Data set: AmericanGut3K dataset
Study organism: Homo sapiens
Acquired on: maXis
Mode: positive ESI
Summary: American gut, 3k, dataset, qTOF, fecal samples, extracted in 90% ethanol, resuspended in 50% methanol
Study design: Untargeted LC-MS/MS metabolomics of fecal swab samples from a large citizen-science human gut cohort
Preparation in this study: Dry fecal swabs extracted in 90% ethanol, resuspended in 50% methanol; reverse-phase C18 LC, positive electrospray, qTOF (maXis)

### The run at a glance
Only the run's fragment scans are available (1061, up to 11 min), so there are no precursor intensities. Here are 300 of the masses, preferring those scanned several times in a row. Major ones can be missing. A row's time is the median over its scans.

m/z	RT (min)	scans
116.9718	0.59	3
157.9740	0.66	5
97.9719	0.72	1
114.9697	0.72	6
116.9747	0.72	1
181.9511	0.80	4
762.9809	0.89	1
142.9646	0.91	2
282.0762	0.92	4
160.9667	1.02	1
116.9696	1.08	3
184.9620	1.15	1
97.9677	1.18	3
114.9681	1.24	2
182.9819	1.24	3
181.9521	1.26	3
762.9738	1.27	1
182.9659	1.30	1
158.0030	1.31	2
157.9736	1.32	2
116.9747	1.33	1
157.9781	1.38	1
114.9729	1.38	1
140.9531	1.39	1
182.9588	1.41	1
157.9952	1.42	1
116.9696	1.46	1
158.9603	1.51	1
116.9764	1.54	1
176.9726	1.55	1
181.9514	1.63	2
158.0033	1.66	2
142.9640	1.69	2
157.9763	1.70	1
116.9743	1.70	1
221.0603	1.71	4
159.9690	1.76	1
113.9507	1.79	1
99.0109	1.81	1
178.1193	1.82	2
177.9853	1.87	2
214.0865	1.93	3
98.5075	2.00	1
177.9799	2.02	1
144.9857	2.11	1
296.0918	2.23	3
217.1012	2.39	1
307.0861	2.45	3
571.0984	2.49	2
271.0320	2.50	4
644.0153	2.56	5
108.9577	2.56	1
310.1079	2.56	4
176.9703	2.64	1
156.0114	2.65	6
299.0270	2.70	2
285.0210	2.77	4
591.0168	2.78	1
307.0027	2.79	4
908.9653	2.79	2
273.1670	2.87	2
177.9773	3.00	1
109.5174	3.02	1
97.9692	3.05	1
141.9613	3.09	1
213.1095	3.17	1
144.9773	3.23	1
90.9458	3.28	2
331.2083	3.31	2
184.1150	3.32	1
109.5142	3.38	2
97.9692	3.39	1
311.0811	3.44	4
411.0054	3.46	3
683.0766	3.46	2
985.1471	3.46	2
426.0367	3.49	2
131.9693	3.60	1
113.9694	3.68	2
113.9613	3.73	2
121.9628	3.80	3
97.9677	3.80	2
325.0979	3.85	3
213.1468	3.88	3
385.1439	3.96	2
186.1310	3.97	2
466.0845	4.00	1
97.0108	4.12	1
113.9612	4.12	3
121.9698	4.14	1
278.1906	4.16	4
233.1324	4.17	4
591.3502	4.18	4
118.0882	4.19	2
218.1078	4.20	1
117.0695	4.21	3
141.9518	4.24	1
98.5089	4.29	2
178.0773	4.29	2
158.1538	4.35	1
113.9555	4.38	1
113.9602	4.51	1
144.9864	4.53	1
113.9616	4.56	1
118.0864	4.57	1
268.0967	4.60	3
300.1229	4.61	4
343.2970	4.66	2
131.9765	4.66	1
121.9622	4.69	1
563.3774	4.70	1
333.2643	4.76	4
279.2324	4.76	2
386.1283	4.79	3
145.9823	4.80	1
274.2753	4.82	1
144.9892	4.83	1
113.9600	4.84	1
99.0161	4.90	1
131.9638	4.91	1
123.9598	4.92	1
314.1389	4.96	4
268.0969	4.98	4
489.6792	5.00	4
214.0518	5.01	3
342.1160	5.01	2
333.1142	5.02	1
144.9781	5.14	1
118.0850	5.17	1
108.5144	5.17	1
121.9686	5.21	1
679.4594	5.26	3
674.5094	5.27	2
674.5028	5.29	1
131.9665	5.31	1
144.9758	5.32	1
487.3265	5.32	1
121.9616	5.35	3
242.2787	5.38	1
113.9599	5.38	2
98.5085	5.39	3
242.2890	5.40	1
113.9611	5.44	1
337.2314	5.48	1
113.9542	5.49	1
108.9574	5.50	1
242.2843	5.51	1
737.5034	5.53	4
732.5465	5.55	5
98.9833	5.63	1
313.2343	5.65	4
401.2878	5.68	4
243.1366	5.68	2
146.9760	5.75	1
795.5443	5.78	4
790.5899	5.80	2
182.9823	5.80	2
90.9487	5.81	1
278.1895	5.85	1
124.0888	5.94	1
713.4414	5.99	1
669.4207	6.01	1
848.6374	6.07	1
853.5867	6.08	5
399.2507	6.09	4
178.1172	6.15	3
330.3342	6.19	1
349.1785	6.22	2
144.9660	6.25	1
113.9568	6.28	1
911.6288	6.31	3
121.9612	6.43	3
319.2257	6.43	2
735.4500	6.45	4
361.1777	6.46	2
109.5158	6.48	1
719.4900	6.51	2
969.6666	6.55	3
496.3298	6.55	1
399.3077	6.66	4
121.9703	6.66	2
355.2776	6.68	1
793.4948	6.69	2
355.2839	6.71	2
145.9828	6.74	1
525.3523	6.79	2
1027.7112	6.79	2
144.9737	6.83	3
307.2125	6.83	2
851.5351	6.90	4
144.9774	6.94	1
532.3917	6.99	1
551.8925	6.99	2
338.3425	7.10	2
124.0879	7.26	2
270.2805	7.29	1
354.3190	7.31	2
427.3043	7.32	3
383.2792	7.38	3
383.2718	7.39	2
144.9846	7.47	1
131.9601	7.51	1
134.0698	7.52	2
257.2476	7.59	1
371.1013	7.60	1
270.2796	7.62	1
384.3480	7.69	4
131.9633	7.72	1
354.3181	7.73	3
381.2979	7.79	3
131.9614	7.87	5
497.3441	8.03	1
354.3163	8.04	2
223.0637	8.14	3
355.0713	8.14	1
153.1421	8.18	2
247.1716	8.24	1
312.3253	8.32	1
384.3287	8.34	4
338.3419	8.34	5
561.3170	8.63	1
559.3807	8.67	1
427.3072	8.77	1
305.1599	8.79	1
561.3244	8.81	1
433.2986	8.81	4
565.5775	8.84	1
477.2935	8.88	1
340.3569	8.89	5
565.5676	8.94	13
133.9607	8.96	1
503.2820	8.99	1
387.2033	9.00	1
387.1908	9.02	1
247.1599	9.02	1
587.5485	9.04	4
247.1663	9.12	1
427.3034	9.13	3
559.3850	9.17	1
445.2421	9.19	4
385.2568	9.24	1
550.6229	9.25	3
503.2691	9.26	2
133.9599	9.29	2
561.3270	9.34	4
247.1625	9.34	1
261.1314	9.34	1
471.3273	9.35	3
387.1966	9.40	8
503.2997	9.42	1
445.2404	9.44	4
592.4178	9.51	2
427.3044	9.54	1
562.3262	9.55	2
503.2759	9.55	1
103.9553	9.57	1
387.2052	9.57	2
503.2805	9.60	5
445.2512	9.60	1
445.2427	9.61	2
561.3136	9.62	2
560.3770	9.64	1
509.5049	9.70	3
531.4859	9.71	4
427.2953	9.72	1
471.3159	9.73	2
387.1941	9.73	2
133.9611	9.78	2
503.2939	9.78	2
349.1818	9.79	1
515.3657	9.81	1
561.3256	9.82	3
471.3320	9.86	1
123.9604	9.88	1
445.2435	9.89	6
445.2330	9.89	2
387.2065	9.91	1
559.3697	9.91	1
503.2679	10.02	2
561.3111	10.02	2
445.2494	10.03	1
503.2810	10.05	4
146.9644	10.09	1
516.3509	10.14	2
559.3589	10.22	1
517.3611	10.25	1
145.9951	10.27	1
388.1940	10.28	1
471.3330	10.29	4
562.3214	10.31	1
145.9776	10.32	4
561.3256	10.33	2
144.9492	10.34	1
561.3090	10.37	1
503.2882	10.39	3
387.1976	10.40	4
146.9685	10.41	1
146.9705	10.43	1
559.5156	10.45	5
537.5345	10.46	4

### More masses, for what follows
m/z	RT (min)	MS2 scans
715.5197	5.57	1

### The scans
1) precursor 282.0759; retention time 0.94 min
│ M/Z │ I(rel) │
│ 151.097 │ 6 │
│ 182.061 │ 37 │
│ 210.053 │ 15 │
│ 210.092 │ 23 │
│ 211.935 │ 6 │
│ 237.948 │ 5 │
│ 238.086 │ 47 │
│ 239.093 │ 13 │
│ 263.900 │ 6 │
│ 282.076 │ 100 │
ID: C16H12NO4+; most likely C16H11NO4 as [M+H]+. No structure assigned. Estimated probability 0.81.
Assigned peaks: 210.053 C13H8NO2+ (C3H4O2 lost) | 210.092 C14H12NO+ (C2O3 lost) | 238.086 C15H12NO2+ (CO2 lost) | 282.076 C16H12NO4+ precursor

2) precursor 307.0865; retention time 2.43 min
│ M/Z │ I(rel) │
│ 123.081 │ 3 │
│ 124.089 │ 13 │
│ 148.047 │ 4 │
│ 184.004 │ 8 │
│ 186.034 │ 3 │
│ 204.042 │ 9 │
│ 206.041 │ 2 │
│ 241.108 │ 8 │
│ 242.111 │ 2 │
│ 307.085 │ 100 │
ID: C13H15N4O3S+; most likely C13H14N4O3S as [M+H]+. No structure assigned.

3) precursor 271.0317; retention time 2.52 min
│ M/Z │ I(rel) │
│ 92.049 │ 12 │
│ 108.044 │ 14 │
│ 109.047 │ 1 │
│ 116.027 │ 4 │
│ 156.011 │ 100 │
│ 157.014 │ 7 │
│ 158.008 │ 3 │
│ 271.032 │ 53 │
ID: [M+H]+ of sulfamethizole (C9H10N4O2S2); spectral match. Cc1nnc(NS(=O)(=O)c2ccc(N)cc2)s1. Compound class: Benzene and substituted derivatives.
Assigned peaks: 92.049 C6H6N+ (piece *c1ccc(N)cc1) | 108.044 C6H6NO+ | 116.027 C3H6N3S+ | 156.011 C6H6NO2S+ (piece *S(=O)(=O)c1ccc(N)cc1) | 271.032 C9H11N4O2S2+ precursor

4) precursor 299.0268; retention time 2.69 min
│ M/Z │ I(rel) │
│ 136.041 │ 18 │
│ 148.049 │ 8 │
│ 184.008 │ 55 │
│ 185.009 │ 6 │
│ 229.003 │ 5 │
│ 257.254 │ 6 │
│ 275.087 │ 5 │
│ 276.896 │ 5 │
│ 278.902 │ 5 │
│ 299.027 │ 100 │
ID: C10H11N4O3S2+; most likely C10H10N4O3S2 as [M+H]+. No structure assigned.

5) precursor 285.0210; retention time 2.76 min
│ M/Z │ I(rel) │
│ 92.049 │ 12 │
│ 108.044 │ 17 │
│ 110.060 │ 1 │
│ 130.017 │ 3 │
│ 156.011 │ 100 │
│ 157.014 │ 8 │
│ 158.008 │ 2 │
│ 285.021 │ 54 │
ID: Sulfachloropyridazine, C10H9ClN4O2S, [M+H]+, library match (level 2). SMILES Clc1ccc(NS(=O)(=O)c2ccc(N)cc2)nn1 The spectrum does not separate it from Sulfaclozine (Nc1ccc(S(=O)(=O)Nc2cncc(Cl)n2)cc1). Belongs to Benzene and substituted derivatives.
Assigned peaks: 92.049 C6H6N+ | 108.044 C6H6NO+ | 110.060 C6H8NO+ | 130.017 C4H5ClN3+ | 156.011 C6H6NO2S+ | 285.021 C10H10ClN4O2S+ precursor

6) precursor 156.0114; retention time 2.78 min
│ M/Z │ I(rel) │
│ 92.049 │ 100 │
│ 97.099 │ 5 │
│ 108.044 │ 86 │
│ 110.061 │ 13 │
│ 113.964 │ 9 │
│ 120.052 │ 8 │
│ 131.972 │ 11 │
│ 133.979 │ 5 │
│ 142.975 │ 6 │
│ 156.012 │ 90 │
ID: Likely Sulfanilic acid, Nc1ccc(S(=O)(=O)O)cc1 (C6H7NO3S, [M+H-H2O]+). Estimated probability 0.85.
Assigned peaks: 92.049 C6H6N+ (piece *c1ccc(N)cc1) | 108.044 C6H6NO+ (OS lost) | 113.964 C3NO2S+ (C3H6 lost) | 156.012 C6H6NO2S+ precursor
Candidates for C6H7NO3S [M+H-H2O]+, with the chance of each: Sulfanilic acid, Nc1ccc(S(=O)(=O)O)cc1, p=85% | other, p=15%

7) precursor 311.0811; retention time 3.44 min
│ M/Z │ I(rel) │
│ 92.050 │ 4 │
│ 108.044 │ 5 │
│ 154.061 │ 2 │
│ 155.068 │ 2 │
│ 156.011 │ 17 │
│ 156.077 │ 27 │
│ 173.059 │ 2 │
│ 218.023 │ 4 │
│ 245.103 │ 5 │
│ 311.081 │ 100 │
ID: C12H14N4O4S, seen as [M+H]+. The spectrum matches Sulfadimethoxine, COc1cc(NS(=O)(=O)c2ccc(N)cc2)nc(OC)n1 (MSI level 2). Alternative with the same formula: Sulfadoxine (COc1ncnc(NS(=O)(=O)c2ccc(N)cc2)c1OC). (Benzene and substituted derivatives).
Assigned peaks: 92.050 C6H6N+ | 108.044 C6H6NO+ | 154.061 C6H8N3O2+ | 156.011 C6H6NO2S+ | 156.077 C6H10N3O2+ | 218.023 C6H8N3O4S+ (C6H7N lost) | 245.103 C12H13N4O2+ (H2O2S lost) | 311.081 C12H15N4O4S+ precursor

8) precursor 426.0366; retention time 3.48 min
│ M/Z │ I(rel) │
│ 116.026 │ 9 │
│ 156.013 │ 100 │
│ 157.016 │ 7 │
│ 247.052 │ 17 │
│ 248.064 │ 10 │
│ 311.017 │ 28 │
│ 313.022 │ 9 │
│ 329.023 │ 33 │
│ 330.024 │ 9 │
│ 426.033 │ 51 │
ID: C15H16N5O4S3+; most likely C15H15N5O4S3 as [M+H]+. No structure assigned. A better scan would help confirm this. Estimated probability 0.76.
Assigned peaks: 247.052 C12H11N2O2S+ | 329.023 C10H11N5O4S2+• | 426.033 C15H16N5O4S3+ precursor
Candidates for C15H15N5O4S3 [M+H]+, with the chance of each: Cc1nnc(NS(=O)(=O)c2ccc(NS(=O)(=O)c3ccc(N)cc3)cc2)s1 (in silico), p=16% | other, p=84%

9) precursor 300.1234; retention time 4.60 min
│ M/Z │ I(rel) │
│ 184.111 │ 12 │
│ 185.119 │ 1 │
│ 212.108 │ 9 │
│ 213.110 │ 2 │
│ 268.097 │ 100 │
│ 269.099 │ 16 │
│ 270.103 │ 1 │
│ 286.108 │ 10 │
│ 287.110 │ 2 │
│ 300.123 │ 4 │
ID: C17H18NO4+; most likely C17H17NO4 as [M+H]+. No structure assigned. Estimated probability 1.00. Class: Coumarins and derivatives.
Assigned peaks: 184.111 C13H14N+ | 268.097 C16H14NO3+ (CH4O lost) | 286.108 C16H16NO4+ (CH2 lost) | 300.123 C17H18NO4+ precursor
Candidates for C17H17NO4 [M+H]+, with the chance of each: COC(=O)c1cc2cc3c4c(c2oc1=O)CCCN4CCC3 (in silico), p=20% | other, p=80%

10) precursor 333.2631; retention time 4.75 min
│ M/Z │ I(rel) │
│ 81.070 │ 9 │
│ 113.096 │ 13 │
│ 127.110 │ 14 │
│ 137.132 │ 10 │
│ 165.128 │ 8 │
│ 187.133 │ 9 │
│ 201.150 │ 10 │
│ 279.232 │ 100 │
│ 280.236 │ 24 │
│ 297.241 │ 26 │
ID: C18H37O5+; most likely C18H36O5 as [M+H]+. No structure assigned. Estimated probability 0.97. Class: Fatty Acyls.
Assigned peaks: 81.070 C6H9+ | 113.096 C7H13O+ | 137.132 C10H17+ | 165.128 C11H17O+ | 187.133 C10H19O3+ | 279.232 C18H31O2+ (3 H2O lost) | 297.241 C18H33O3+ (2 H2O lost)
Candidates for C18H36O5 [M+H]+, with the chance of each: 10,11,12-trihydroxyoctadecanoic acid, CCCCCCC(O)C(O)C(O)CCCCCCCCC(=O)O, p=9% | 9,11,12-trihydroxyoctadecanoic acid, CCCCCCC(O)C(O)CC(O)CCCCCCCC(=O)O, p=4% | 9,10,12-trihydroxyoctadecanoic acid, CCCCCCC(O)CC(O)C(O)CCCCCCCC(=O)O, p=4% | Isophloionolic acid, O=C(O)CCCCCCCC(O)C(O)CCCCCCCCO, p=3% | other, p=80%

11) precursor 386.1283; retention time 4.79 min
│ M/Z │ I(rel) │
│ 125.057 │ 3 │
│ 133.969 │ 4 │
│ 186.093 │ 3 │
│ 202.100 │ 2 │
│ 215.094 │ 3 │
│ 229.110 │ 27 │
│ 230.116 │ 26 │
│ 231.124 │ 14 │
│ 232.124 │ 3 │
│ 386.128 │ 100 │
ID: C18H20N5O3S+; most likely C18H19N5O3S as [M+H]+. No structure assigned. Estimated probability 0.87.
Assigned peaks: 229.110 C14H15NO2+• | 230.116 C14H16NO2+ | 231.124 C12H15N4O+ | 386.128 C18H20N5O3S+ precursor
Candidates for C18H19N5O3S [M+H]+, with the chance of each: COc1ccc(C)c(Nc2nccnc2NS(=O)(=O)c2cccc(N)c2)c1, p=19% | Nc1ccc(S(=O)(=O)Nc2nc3ccccc3nc2N2CCOCC2)cc1, p=10% | other, p=71%

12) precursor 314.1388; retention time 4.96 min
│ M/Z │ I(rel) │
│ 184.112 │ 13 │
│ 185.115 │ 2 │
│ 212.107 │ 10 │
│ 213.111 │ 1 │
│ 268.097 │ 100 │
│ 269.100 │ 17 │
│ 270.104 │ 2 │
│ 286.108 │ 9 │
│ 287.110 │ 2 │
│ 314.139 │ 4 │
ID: Likely Coumarin 314, CCOC(=O)c1cc2cc3c4c(c2oc1=O)CCCN4CCC3 (C18H19NO4, [M+H]+). Estimated probability 0.89. Class: Coumarins and derivatives.
Assigned peaks: 184.112 C13H14N+ | 212.107 C14H14NO+ | 268.097 C16H14NO3+ (C2H6O lost) | 286.108 C16H16NO4+ (C2H4 lost) | 314.139 C18H20NO4+ precursor
Candidates for C18H19NO4 [M+H]+, with the chance of each: Coumarin 314, CCOC(=O)c1cc2cc3c4c(c2oc1=O)CCCN4CCC3, p=89% | other, p=11%

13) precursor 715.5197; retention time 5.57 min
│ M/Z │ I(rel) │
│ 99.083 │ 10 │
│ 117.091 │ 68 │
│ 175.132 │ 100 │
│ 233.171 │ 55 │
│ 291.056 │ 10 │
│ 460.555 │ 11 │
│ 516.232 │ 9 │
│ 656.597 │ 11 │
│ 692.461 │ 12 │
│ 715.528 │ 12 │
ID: Likely PPG (12), CC(O)COC(C)COC(C)COC(C)COC(C)COC(C)COC(C)COC(C)COC(C)COC(C)COC(C)COC(C)CO (C36H74O13, [M+H]+). Estimated probability 0.83. Class: Organooxygen compounds.
Assigned peaks: 117.091 C6H13O2+ | 175.132 C9H19O3+ | 291.056 C7H15O12+
Candidates for C36H74O13 [M+H]+, with the chance of each: PPG (12), CC(O)COC(C)COC(C)COC(C)COC(C)COC(C)COC(C)COC(C)COC(C)COC(C)COC(C)COC(C)CO, p=83% | other, p=17%

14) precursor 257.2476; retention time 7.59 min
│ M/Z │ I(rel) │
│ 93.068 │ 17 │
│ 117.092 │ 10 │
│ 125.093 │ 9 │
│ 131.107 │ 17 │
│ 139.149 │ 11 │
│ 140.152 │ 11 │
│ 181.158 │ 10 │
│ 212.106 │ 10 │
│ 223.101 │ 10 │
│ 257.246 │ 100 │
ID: Tentatively the lipid FA 15:0 methyl ester (C16H32O2, [M+H]+).

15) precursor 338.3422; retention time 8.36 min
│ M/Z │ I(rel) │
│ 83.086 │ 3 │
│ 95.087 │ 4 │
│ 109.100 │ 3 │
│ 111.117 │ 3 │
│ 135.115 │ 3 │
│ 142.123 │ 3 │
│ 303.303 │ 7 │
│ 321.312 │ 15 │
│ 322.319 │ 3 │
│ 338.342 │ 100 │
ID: C22H44NO+; most likely C22H43NO as [M+H]+. No structure assigned. Estimated probability 0.97. Class: Fatty Acyls.
Assigned peaks: 83.086 C6H11+ | 109.100 C8H13+ | 111.117 C8H15+ | 142.123 C8H16NO+ | 303.303 C22H39+ (H2O + NH3 lost) | 321.312 C22H41O+ (NH3 lost) | 338.342 C22H44NO+ precursor

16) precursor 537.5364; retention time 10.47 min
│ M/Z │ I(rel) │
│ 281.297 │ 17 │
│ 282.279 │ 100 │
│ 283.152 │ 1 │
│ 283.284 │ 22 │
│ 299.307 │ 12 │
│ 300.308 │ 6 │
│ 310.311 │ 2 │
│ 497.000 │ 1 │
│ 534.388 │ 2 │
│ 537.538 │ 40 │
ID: C34H69N2O2+; most likely C34H68N2O2 as [M+H]+. No structure assigned. A better scan would help confirm this. Estimated probability 0.92.
Assigned peaks: 282.279 C18H36NO+ | 537.538 C34H69N2O2+ precursor
Candidates for C34H68N2O2 [M+H]+, with the chance of each: N-[2-(hexadecanoylamino)ethyl]hexadecanamide, CCCCCCCCCCCCCCCC(=O)NCCNC(=O)CCCCCCCCCCCCCCC, p=45% | other, p=55%

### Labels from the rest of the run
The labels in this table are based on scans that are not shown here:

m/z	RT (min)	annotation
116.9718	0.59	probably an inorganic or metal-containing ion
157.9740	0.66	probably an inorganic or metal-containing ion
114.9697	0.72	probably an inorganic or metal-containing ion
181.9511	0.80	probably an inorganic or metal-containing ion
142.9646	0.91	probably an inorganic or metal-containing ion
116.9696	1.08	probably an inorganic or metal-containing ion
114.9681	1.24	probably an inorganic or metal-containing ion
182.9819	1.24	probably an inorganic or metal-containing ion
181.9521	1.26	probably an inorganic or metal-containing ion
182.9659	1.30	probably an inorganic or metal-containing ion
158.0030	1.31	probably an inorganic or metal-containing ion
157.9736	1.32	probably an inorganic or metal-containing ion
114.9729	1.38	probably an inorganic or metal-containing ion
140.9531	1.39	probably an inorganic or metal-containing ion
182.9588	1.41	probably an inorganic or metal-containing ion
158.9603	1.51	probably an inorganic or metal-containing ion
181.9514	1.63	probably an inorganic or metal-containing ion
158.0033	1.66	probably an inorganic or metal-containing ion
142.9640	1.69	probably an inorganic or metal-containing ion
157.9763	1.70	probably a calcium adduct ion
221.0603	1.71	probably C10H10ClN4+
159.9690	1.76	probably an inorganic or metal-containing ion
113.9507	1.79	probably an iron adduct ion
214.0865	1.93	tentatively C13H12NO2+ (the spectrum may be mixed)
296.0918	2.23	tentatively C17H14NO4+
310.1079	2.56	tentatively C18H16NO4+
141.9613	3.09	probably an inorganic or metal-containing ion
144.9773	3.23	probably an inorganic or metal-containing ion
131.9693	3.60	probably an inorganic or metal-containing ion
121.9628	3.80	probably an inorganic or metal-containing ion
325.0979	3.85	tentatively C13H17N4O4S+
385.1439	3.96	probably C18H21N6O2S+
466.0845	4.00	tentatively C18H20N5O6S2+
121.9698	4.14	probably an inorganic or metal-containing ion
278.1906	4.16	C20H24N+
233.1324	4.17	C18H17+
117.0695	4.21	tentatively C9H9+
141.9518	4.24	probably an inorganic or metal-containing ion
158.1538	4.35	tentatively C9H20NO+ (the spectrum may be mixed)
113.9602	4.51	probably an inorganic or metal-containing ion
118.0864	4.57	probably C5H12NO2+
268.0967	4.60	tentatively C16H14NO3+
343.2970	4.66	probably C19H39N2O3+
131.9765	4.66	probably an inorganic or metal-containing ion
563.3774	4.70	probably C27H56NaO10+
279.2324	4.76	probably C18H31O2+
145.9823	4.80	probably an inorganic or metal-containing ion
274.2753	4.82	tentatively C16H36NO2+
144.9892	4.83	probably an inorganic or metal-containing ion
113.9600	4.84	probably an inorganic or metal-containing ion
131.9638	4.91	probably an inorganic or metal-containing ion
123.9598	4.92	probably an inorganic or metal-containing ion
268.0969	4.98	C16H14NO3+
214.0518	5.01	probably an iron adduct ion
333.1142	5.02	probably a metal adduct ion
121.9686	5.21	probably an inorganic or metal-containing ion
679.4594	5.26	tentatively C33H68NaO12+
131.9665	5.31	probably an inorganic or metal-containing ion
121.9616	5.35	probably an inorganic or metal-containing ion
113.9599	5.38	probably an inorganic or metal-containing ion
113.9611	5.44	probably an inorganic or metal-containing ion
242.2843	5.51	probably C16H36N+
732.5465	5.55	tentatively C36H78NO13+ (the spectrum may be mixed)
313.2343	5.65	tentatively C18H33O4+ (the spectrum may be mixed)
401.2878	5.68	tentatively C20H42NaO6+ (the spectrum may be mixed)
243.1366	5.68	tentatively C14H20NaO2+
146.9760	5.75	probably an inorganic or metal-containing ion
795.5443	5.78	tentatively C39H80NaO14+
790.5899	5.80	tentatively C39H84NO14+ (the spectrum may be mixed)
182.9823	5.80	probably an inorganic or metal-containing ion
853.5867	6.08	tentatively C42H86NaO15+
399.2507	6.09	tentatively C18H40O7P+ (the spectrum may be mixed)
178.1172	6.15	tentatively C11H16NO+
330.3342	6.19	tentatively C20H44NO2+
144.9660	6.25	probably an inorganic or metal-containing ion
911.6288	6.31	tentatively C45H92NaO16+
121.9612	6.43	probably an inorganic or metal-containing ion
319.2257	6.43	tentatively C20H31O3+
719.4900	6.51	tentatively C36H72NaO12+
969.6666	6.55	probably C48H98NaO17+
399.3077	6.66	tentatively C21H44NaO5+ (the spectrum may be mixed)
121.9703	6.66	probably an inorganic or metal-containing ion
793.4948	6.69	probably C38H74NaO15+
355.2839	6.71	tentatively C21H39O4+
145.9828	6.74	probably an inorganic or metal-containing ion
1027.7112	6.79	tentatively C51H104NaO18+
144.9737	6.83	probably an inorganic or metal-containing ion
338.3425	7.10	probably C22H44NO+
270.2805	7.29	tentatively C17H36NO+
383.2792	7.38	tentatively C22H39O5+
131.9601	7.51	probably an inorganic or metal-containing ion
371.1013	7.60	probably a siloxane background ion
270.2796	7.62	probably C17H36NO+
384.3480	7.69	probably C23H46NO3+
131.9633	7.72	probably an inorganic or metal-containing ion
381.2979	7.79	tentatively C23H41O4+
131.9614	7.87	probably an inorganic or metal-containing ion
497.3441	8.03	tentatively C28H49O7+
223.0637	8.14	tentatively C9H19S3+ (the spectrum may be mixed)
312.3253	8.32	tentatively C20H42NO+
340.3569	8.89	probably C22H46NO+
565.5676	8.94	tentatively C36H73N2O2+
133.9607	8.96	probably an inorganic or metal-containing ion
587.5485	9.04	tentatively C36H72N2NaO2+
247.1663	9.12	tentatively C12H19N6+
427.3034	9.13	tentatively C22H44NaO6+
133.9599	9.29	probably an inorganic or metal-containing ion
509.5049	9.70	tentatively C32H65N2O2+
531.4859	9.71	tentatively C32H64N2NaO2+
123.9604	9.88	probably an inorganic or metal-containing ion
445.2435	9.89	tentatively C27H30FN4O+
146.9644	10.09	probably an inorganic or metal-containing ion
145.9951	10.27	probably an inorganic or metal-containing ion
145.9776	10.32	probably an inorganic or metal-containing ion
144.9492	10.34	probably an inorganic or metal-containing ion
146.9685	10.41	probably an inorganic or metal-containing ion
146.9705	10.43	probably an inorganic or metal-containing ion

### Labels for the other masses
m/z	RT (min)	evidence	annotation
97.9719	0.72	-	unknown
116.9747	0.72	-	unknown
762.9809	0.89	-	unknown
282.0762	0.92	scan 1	probably C16H11NO4 [M+H]+
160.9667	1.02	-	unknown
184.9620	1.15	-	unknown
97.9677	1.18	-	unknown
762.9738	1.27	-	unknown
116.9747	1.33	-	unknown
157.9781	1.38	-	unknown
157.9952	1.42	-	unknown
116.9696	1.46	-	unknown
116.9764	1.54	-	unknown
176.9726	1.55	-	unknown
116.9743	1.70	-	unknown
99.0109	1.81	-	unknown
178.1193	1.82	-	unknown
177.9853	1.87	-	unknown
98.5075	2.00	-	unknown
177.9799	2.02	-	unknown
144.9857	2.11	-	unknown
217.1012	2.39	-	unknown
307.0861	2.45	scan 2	probably C13H14N4O3S [M+H]+
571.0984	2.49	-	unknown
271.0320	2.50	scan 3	putatively sulfamethizole, C9H10N4O2S2 [M+H]+, often an added standard
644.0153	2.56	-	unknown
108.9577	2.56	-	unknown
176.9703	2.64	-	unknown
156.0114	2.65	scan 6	likely Sulfanilic acid, C6H7NO3S [M+H-H2O]+, usually a lab contaminant
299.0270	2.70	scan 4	probably C10H10N4O3S2 [M+H]+
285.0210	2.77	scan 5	putatively Sulfachloropyridazine or an isomer, C10H9ClN4O2S [M+H]+, often an added standard
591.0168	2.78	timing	probably [2M+Na]+ of the molecule that gives 285.0210 (putatively Sulfachloropyridazine or an isomer), often an added standard
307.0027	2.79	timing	probably [M+Na]+ of the molecule that gives 285.0210 (putatively Sulfachloropyridazine or an isomer), often an added standard
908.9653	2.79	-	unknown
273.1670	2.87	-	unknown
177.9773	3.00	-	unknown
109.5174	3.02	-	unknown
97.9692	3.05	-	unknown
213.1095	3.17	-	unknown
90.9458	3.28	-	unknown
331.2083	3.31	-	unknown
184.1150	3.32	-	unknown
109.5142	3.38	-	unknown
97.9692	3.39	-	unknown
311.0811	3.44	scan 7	putatively Sulfadimethoxine or an isomer, C12H14N4O4S [M+H]+, often an added standard
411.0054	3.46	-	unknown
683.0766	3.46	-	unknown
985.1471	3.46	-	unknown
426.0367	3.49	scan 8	probably C15H15N5O4S3 [M+H]+
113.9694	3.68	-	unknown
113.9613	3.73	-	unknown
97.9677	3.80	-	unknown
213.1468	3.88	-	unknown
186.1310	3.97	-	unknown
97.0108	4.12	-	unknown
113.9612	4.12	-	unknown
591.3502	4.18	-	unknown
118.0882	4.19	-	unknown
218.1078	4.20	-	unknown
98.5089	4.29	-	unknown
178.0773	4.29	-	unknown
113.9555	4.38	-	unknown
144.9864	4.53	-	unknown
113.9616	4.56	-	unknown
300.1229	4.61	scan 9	probably C17H17NO4 [M+H]+
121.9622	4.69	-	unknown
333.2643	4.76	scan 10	probably C18H36O5 [M+H]+
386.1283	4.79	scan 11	probably C18H19N5O3S [M+H]+
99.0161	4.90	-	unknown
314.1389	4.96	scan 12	likely Coumarin 314, C18H19NO4 [M+H]+, usually a lab contaminant
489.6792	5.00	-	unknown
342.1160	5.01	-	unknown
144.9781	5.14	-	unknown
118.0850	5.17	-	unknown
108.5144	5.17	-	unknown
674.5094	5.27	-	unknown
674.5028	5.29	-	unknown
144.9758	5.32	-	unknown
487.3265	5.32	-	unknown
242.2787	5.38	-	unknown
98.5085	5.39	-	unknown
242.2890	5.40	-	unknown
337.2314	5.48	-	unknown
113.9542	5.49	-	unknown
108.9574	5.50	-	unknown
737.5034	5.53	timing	probably [M+Na]+ of the molecule that gives 715.5197 (likely PPG (12)), usually a lab contaminant
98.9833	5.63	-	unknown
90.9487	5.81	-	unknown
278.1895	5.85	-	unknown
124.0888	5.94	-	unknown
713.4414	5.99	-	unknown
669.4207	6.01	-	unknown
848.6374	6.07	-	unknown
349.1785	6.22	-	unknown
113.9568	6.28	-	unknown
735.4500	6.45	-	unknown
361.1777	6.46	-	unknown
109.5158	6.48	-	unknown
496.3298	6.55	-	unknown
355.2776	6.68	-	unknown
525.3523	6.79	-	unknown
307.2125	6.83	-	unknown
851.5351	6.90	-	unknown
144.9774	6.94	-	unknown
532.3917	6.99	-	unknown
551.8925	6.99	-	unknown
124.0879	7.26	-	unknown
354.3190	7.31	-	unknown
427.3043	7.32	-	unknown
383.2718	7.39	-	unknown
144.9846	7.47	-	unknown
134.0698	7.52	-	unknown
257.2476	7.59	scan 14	tentatively FA 15:0 methyl ester, C16H32O2 [M+H]+
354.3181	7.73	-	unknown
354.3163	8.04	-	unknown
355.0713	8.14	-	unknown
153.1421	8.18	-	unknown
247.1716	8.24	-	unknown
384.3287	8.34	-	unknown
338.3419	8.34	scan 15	probably C22H43NO [M+H]+
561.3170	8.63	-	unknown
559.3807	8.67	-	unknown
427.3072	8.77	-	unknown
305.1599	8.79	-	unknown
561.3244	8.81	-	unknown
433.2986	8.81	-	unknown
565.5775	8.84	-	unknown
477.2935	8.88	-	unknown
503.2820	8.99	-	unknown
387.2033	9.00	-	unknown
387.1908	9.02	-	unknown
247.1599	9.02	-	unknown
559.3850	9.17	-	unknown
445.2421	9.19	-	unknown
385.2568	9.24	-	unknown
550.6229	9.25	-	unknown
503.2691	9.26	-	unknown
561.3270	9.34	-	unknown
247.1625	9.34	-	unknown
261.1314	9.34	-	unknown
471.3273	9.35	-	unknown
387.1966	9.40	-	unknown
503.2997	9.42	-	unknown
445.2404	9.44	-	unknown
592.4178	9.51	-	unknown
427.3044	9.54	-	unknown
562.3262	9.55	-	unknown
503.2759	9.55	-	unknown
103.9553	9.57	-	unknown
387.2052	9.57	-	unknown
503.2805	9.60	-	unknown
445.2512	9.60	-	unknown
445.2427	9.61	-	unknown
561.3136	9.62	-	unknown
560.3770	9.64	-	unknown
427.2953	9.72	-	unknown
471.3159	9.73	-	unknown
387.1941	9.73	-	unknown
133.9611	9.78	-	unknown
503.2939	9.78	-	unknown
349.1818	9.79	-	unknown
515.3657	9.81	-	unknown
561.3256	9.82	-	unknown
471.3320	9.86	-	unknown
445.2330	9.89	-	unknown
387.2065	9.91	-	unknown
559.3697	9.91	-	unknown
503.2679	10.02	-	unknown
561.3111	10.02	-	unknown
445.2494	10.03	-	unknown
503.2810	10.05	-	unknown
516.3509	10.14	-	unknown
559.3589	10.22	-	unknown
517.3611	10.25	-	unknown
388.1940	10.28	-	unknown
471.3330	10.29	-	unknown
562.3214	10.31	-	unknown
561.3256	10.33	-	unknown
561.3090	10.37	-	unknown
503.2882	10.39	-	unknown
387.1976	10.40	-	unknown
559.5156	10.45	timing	probably [M+Na]+ of the molecule that gives 537.5345 (C34H68N2O2)
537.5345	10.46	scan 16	probably C34H68N2O2 [M+H]+
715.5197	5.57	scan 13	likely PPG (12), C36H74O13 [M+H]+, usually a lab contaminant

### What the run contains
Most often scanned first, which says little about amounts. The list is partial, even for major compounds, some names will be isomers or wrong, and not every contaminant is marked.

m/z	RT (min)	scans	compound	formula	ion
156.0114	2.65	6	likely Sulfanilic acid, usually a lab contaminant	C6H7NO3S	[M+H-H2O]+
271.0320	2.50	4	putatively sulfamethizole, often an added standard	C9H10N4O2S2	[M+H]+
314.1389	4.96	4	likely Coumarin 314, usually a lab contaminant	C18H19NO4	[M+H]+
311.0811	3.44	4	putatively Sulfadimethoxine or an isomer, often an added standard	C12H14N4O4S	[M+H]+
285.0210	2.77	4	putatively Sulfachloropyridazine or an isomer, often an added standard	C10H9ClN4O2S	[M+H]+
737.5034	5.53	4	likely PPG (12), usually a lab contaminant	C36H74O13	probably [M+Na]+
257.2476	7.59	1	tentatively FA 15:0 methyl ester	C16H32O2	[M+H]+